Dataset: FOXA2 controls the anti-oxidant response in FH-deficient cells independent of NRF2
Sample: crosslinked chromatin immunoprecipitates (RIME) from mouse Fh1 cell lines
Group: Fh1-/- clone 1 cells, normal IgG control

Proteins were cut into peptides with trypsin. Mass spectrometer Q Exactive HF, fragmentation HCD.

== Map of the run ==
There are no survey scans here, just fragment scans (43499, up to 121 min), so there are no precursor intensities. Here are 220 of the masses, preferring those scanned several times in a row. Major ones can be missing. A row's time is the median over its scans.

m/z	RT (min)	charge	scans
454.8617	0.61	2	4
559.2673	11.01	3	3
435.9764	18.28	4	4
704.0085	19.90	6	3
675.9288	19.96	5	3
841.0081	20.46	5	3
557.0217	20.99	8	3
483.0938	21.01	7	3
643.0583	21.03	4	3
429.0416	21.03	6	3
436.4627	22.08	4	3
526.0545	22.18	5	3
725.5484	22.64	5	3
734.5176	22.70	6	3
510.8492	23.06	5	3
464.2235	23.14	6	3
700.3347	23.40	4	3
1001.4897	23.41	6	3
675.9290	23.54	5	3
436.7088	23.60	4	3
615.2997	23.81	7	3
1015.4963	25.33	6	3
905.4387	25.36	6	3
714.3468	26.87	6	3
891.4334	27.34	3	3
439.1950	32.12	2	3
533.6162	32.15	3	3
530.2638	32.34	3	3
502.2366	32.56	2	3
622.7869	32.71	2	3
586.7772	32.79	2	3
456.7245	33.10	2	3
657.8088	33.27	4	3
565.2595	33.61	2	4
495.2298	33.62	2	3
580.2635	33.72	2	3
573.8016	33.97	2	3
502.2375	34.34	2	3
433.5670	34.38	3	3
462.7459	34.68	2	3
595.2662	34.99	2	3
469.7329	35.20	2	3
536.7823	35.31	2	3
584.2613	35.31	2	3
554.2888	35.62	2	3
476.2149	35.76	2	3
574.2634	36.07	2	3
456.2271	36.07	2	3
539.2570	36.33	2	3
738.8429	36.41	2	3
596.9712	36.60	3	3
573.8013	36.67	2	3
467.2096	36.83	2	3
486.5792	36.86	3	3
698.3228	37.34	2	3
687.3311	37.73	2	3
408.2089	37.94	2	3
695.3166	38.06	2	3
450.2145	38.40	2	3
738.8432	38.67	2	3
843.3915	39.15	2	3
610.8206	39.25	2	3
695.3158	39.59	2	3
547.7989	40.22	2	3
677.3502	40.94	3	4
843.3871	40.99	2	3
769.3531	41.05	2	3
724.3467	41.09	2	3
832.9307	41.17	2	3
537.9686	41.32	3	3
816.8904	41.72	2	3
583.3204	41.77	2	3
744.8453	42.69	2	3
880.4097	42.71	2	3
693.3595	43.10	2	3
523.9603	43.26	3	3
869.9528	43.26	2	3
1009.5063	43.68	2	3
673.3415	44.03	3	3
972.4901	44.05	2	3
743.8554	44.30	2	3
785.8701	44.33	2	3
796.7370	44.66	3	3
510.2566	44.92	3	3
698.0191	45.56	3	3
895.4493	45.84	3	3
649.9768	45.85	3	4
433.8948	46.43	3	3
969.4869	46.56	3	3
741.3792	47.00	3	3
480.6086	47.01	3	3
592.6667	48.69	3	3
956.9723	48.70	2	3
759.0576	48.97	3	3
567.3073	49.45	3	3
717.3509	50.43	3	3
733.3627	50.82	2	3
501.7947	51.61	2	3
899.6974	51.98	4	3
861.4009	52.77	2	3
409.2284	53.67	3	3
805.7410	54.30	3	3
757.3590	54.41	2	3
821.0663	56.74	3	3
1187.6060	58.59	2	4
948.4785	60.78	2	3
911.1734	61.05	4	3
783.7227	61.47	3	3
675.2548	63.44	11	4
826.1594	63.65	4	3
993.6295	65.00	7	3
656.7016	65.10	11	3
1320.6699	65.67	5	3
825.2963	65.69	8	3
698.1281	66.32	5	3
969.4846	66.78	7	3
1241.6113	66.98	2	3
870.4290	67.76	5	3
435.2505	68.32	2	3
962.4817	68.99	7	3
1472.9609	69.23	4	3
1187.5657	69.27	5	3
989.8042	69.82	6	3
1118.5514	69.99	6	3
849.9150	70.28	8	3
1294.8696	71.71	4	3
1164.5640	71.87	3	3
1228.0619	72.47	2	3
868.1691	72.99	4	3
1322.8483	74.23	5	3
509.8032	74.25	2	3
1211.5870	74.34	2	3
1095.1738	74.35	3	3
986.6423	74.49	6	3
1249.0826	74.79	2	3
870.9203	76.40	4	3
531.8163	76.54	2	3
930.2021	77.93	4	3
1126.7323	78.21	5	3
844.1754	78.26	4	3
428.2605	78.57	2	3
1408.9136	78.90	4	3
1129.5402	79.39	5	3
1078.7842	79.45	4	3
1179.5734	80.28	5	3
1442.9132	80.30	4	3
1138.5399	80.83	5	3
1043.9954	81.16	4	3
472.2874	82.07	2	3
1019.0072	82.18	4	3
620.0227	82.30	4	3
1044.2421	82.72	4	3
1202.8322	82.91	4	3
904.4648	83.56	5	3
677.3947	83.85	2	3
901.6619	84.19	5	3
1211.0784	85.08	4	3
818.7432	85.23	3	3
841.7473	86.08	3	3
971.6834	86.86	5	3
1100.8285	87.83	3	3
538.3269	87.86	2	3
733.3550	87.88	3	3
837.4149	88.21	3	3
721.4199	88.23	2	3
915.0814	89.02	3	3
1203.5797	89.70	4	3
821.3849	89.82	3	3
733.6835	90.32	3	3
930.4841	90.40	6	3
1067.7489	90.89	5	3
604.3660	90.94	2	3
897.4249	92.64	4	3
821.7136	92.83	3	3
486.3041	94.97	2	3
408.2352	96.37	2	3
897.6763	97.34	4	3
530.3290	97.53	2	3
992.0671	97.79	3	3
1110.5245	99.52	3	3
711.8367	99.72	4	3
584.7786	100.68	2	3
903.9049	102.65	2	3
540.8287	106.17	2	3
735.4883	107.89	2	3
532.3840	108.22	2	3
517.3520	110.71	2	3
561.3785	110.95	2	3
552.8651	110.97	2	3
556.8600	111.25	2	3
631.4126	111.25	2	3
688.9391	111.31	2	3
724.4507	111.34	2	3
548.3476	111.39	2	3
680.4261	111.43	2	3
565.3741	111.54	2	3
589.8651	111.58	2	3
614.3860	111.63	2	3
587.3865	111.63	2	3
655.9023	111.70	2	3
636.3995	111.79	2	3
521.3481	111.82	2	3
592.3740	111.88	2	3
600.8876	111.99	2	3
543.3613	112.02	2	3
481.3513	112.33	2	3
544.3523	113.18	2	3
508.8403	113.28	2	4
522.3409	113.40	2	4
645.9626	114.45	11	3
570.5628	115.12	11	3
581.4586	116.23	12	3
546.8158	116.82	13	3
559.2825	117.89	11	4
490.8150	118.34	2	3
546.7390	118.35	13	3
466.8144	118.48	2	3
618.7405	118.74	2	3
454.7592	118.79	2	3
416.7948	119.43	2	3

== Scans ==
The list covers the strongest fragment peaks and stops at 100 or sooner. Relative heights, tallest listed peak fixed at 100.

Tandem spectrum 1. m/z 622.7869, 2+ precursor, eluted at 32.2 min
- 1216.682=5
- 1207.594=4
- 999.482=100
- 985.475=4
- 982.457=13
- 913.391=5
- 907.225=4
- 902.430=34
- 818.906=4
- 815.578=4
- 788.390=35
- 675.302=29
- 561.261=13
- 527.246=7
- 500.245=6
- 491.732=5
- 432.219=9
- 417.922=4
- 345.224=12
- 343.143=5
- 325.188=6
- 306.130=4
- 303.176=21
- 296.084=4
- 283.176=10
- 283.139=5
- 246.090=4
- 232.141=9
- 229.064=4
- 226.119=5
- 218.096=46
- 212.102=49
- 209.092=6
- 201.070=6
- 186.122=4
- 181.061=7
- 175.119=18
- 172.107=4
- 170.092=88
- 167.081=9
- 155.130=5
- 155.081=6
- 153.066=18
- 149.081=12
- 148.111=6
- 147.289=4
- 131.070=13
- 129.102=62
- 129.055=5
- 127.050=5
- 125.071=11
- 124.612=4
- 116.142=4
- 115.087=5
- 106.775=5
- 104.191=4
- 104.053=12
Annotated peaks: y1 = 175.12 | y2 = 303.18 | y3 = 432.22 | y4 = 561.26 | y5 = 675.30 | y6 = 788.39 | y7 = 902.43 | y8 = 999.48 | y8++ = 500.25 | b2 = 246.09 | b3 = 343.14 | y8-NH3 = 982.46 | y8-NH3++ = 491.73 | b2-NH3 = 229.06 | a2 = 218.10 | internal PN = 212.10 | internal PNL = 325.19 | M immonium = 104.05
Top hit: NMPNLNEEQR - 0.99

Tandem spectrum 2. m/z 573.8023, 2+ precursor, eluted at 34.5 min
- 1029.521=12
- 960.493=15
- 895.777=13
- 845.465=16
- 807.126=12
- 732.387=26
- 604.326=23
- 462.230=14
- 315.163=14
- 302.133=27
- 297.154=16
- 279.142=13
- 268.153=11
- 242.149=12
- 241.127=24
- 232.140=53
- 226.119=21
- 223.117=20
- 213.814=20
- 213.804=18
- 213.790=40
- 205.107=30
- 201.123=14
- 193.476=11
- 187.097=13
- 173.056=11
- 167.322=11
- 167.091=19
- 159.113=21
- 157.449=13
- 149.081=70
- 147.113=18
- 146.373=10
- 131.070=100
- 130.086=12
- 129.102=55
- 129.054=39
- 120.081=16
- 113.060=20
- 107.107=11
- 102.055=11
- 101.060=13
Annotated peaks: y1 = 147.11 | y5 = 604.33 | y6 = 732.39 | y7 = 845.47 | y8 = 960.49 | b3 = 302.13 | y1-H2O = 129.10 | y1-NH3 = 130.09 | y9-H2O = 1029.52 | a2 = 159.11 | E immonium = 102.06
Top hit: VSDIQSQLEK - 0.99

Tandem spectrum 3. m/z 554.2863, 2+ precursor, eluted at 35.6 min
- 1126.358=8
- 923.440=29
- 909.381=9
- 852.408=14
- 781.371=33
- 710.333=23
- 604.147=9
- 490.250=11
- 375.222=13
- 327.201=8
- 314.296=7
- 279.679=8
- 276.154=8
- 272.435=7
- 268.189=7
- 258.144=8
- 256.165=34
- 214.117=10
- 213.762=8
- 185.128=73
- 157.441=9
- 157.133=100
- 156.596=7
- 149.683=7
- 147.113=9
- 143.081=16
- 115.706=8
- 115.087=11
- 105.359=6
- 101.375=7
Annotated peaks: y1 = 147.11 | y2 = 276.15 | y3 = 375.22 | y4 = 490.25 | y6 = 710.33 | y7 = 781.37 | y8 = 852.41 | y9 = 923.44 | b2 = 185.13 | b3 = 256.17 | b4 = 327.20 | y2-H2O = 258.14 | a2 = 157.13 | internal AA-CO = 115.09 | internal AA = 143.08 | internal AAA = 214.12
Top hit: ALAAAGYDVEK - 0.99

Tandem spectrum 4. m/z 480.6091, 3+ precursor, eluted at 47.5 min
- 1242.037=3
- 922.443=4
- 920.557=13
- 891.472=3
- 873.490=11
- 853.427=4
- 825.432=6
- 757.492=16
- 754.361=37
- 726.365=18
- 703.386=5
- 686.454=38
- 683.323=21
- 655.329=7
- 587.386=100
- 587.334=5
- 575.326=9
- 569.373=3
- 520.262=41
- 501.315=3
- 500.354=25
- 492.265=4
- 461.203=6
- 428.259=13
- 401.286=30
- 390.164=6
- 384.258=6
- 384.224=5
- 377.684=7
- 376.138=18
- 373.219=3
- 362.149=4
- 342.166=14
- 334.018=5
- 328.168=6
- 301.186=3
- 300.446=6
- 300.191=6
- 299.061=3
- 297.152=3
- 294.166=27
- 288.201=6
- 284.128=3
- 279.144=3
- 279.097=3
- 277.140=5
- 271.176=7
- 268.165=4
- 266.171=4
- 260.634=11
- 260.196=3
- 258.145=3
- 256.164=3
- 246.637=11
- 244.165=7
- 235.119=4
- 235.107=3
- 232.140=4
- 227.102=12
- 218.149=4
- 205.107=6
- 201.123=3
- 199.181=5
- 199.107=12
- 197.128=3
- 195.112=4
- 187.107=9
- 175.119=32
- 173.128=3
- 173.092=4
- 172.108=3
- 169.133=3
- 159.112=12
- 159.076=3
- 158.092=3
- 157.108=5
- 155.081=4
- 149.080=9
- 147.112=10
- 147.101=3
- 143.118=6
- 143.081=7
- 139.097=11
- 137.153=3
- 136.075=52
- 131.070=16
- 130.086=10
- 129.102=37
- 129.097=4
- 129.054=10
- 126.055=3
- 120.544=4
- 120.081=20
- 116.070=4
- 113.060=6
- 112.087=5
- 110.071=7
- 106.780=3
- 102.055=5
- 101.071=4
Annotated peaks: y1 = 175.12 | y2 = 288.20 | y3 = 401.29 | y4 = 500.35 | y5 = 587.39 | y6 = 686.45 | y7 = 757.49 | y8 = 920.56 | b2 = 294.17 | b4 = 520.26 | b4++ = 260.63 | b5 = 683.32 | b5++ = 342.17 | b6 = 754.36 | b6++ = 377.68 | b7 = 853.43 | y1-H2O = 157.11 | y1-NH3 = 158.09 | y2-NH3 = 271.18 | y3-NH3 = 384.26 | y5-H2O = 569.37 | b2-NH3 = 277.14 | b3-H2O++ = 187.11 | b8-H2O = 922.44 | a2 = 266.17 | a4 = 492.27 | a5 = 655.33 | a6 = 726.37 | a7 = 825.43 | internal PE-CO = 199.11 | internal PE = 227.10 | internal YA = 235.11 | internal HP = 235.12 | internal AVS = 258.15 | internal SVL = 300.19 | internal PEY = 390.16 | internal PEYA = 461.20 | E immonium = 102.06 | H immonium = 110.07 | R-NH3 immonium = 112.09 | Y immonium = 136.08
Top hit: RHPEYAVSVLLR - 0.99

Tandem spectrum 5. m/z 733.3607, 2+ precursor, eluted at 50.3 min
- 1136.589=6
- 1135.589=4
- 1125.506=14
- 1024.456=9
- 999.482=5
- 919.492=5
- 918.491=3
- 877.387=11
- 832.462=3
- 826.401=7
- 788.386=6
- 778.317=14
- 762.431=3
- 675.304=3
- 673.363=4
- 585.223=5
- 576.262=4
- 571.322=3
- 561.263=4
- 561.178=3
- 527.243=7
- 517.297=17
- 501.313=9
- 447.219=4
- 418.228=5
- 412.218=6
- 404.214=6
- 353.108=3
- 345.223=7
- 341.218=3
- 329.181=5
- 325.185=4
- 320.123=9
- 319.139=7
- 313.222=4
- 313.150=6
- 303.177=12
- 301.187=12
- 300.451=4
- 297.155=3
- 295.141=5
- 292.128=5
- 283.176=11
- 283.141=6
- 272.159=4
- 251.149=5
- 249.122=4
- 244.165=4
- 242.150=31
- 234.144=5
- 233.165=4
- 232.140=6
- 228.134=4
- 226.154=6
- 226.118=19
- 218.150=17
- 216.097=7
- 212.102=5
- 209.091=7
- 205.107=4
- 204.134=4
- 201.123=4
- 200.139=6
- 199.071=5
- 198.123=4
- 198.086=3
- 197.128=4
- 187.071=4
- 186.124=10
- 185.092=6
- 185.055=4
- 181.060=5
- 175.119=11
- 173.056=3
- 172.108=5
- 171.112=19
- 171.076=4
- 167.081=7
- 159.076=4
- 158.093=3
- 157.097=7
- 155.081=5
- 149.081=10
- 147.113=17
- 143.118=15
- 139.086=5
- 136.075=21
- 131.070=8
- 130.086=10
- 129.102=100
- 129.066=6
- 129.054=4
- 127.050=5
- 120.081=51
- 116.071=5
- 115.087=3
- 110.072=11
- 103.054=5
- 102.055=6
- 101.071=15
Annotated peaks: y1 = 147.11 | y2 = 218.15 | y4 = 447.22 | y5 = 576.26 | y7 = 778.32 | y8 = 877.39 | y9 = 1024.46 | y10 = 1125.51 | b2 = 171.11 | b3 = 242.15 | b4 = 341.22 | y1-H2O = 129.10 | y1-NH3 = 130.09 | y2-H2O = 200.14 | y2-NH3 = 201.12 | b6-H2O = 571.32 | a2 = 143.12 | a4 = 313.22 | internal AVT = 272.16 | E immonium = 102.06 | F immonium = 120.08
Top hit: GLAVTFVSDENDAK - 0.99

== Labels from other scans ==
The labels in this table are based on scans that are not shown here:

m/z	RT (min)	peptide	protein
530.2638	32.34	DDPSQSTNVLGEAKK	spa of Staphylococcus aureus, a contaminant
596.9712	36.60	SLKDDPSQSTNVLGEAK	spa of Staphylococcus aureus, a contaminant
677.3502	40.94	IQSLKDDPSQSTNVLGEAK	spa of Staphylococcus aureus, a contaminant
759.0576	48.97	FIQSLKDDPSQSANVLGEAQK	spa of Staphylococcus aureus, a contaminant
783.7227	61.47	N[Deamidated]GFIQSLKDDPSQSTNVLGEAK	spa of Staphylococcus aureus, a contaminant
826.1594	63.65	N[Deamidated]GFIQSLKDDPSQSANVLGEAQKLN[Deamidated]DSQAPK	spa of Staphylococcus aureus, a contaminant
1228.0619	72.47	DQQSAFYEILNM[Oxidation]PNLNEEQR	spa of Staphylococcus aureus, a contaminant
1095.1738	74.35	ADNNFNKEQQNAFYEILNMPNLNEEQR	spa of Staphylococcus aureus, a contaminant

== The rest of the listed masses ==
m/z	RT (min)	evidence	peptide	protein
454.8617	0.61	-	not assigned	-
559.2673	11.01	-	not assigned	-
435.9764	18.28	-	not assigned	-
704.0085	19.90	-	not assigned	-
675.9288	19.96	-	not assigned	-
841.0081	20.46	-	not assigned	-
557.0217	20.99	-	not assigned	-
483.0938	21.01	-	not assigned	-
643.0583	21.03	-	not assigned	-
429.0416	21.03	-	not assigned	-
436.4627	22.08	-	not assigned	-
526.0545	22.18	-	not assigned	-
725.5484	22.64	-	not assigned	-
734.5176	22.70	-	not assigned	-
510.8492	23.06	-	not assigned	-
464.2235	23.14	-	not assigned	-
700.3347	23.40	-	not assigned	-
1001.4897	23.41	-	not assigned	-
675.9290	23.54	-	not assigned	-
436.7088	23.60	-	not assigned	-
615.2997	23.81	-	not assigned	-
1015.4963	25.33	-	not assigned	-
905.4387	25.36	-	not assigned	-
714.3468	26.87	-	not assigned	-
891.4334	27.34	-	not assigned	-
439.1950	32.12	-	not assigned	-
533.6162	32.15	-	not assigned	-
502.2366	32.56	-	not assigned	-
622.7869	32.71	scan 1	NMPNLNEEQR	spa of Staphylococcus aureus, a contaminant
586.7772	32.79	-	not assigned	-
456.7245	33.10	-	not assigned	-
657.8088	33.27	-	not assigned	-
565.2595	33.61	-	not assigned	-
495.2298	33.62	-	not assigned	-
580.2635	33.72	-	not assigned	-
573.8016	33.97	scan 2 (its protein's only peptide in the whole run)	VSDIQSQLEK	Ddx18 (rests on one peptide)
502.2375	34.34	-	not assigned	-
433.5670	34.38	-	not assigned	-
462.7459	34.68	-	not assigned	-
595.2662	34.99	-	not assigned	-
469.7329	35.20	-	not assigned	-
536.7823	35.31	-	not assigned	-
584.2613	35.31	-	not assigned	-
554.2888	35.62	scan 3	ALAAAGYDVEK	H1-2 (or a close relative)
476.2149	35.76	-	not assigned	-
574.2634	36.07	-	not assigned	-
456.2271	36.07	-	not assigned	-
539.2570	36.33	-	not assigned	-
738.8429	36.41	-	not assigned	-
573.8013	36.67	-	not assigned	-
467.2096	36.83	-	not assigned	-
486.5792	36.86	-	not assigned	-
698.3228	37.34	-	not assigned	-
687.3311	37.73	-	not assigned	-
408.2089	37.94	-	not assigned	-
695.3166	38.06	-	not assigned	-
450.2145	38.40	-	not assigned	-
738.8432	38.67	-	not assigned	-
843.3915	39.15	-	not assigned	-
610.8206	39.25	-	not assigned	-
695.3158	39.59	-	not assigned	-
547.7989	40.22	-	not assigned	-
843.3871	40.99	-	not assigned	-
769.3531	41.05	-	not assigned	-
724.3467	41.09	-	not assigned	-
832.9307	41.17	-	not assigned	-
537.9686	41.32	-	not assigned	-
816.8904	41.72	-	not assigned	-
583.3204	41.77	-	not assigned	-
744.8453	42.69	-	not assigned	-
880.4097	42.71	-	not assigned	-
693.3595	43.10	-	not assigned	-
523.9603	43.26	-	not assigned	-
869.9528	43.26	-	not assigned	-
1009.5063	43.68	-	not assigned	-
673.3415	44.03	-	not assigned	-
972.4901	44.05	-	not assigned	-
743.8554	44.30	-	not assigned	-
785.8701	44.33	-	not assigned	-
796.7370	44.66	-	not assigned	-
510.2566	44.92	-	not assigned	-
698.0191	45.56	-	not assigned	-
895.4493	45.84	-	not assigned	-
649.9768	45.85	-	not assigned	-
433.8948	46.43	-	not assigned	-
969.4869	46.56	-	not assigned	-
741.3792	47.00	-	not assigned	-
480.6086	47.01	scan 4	RHPEYAVSVLLR	ALB of Bos taurus, a contaminant
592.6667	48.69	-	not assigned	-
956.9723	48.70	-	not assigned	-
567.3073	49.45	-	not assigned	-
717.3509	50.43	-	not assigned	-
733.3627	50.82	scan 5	GLAVTFVSDENDAK	Ddx39a
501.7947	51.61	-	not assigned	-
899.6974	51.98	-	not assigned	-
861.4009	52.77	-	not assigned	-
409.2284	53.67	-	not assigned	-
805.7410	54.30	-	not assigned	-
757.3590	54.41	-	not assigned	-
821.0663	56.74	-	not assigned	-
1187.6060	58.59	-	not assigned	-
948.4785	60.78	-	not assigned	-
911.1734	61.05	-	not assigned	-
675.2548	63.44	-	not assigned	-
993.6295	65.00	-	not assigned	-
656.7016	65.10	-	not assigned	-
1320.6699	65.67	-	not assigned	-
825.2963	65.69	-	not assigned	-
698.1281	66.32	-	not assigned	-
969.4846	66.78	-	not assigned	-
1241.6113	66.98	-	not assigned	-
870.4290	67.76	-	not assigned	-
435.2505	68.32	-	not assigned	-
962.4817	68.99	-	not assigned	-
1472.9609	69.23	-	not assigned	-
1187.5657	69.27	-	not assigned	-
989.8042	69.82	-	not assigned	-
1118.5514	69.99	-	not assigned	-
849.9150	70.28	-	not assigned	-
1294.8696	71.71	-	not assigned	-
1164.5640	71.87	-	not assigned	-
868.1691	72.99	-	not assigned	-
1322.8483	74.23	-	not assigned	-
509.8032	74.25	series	likely an ethoxylated polymer, one of a series with steps of C2H4O	-
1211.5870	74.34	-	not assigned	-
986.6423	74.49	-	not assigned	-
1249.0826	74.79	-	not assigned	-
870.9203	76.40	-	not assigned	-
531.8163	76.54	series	likely an ethoxylated polymer, one of a series with steps of C2H4O	-
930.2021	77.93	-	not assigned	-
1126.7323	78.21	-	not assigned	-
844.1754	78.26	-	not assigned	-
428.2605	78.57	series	likely an ethoxylated polymer, one of a series with steps of C2H4O	-
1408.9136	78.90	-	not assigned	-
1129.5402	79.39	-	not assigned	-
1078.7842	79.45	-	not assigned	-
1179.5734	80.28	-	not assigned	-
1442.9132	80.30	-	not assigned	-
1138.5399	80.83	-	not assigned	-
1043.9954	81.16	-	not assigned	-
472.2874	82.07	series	likely an ethoxylated polymer, one of a series with steps of C2H4O	-
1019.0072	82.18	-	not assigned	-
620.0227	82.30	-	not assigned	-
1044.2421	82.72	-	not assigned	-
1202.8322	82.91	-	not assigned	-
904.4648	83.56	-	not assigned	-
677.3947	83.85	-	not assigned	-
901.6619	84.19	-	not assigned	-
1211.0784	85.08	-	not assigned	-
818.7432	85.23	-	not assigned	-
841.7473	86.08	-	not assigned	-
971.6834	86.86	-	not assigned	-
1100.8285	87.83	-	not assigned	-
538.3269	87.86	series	likely an ethoxylated polymer, one of a series with steps of C2H4O	-
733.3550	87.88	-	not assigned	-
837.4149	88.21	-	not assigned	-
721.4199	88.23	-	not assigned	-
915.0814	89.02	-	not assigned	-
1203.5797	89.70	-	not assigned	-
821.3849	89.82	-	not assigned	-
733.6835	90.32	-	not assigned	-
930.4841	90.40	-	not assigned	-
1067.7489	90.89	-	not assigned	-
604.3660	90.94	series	likely an ethoxylated polymer, one of a series with steps of C2H4O	-
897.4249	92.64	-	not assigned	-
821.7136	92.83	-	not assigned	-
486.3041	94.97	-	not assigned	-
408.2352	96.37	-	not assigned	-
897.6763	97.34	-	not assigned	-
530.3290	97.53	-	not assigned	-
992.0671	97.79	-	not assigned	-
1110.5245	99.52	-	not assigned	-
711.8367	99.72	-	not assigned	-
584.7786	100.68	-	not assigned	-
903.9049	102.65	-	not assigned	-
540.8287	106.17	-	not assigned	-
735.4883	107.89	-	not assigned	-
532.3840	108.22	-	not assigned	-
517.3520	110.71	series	likely an ethoxylated polymer, one of a series with steps of C2H4O	-
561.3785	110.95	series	likely an ethoxylated polymer, one of a series with steps of C2H4O	-
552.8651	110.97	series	likely an ethoxylated polymer, one of a series with steps of C2H4O	-
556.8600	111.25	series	likely an ethoxylated polymer, one of a series with steps of C2H4O	-
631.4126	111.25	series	likely an ethoxylated polymer, one of a series with steps of C2H4O	-
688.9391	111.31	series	likely an ethoxylated polymer, one of a series with steps of C2H4O	-
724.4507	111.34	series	likely an ethoxylated polymer, one of a series with steps of C2H4O	-
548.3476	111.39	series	likely an ethoxylated polymer, one of a series with steps of C2H4O	-
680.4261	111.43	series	likely an ethoxylated polymer, one of a series with steps of C2H4O	-
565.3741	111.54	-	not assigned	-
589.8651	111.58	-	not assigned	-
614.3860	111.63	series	likely an ethoxylated polymer, one of a series with steps of C2H4O	-
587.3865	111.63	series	likely an ethoxylated polymer, one of a series with steps of C2H4O	-
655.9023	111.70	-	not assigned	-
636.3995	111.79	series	likely an ethoxylated polymer, one of a series with steps of C2H4O	-
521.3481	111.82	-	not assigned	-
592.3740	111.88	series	likely an ethoxylated polymer, one of a series with steps of C2H4O	-
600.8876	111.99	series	likely an ethoxylated polymer, one of a series with steps of C2H4O	-
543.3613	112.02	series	likely an ethoxylated polymer, one of a series with steps of C2H4O	-
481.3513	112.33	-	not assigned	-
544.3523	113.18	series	likely an ethoxylated polymer, one of a series with steps of C2H4O	-
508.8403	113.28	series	likely an ethoxylated polymer, one of a series with steps of C2H4O	-
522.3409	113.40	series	likely an ethoxylated polymer, one of a series with steps of C2H4O	-
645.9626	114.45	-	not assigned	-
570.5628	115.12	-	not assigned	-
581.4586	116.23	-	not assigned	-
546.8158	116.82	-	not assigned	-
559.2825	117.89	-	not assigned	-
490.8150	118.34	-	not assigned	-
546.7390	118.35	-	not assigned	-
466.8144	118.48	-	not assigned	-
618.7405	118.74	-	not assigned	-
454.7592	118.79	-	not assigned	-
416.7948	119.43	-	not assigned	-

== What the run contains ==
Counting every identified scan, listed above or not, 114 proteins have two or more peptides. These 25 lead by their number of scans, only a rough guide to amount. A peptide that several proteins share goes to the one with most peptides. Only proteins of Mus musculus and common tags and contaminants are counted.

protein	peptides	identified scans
Immunoglobulin G-binding protein A (spa, P38507, Staphylococcus aureus), a common contaminant	120	983
Albumin (ALB, P02769, Bos taurus), a common contaminant	18	37
Keratin, type I cytoskeletal 10 (KRT10, P13645, Homo sapiens), a common contaminant	17	24
Histone H4 (H4c1, P62806)	9	24
Trypsin (P00761, Sus scrofa), a common contaminant	6	21
Myb-binding protein 1A (Mybbp1a, Q7TPV4)	18	20
Nucleolin (Ncl, P09405)	15	18
Keratin, type II cytoskeletal 1 (KRT1, P04264, Homo sapiens), a common contaminant	13	17
Keratin, type I cytoskeletal 9 (KRT9, P35527, Homo sapiens), a common contaminant	9	13
Nucleolar protein 56 (Nop56, Q9D6Z1)	12	12
Keratin, type II cytoskeletal 2 epidermal (KRT2, P35908, Homo sapiens), a common contaminant	11	12
Heterogeneous nuclear ribonucleoproteins A2/B1 (Hnrnpa2b1, O88569)	10	12
Histone H2B type 1-F/J/L (H2bc7, P10853) (or a close relative)	6	11
Histone H1.5 (H1-5, P43276)	5	11
Nucleolar RNA helicase 2 (Ddx21, Q9JIK5)	10	10
Heterogeneous nuclear ribonucleoprotein A3 (Hnrnpa3, Q8BG05)	9	9
rRNA 2'-O-methyltransferase fibrillarin (Fbl, P35550)	7	9
Nucleophosmin (Npm1, Q61937)	5	9
Histone H1.2 (H1-2, P15864)	6	8
Histone H2AX (H2ax, P27661) (or a close relative)	5	8
28S rRNA (cytosine-C(5))-methyltransferase (Nop2, Q922K7)	7	7
Myosin-9 (Myh9, Q8VDD5)	7	7
Probable ATP-dependent RNA helicase DDX5 (Ddx5, Q61656)	6	6
Heterogeneous nuclear ribonucleoprotein K (Hnrnpk, P61979)	6	6
Keratin, type I cytoskeletal 19 (Krt19, P19001)	6	6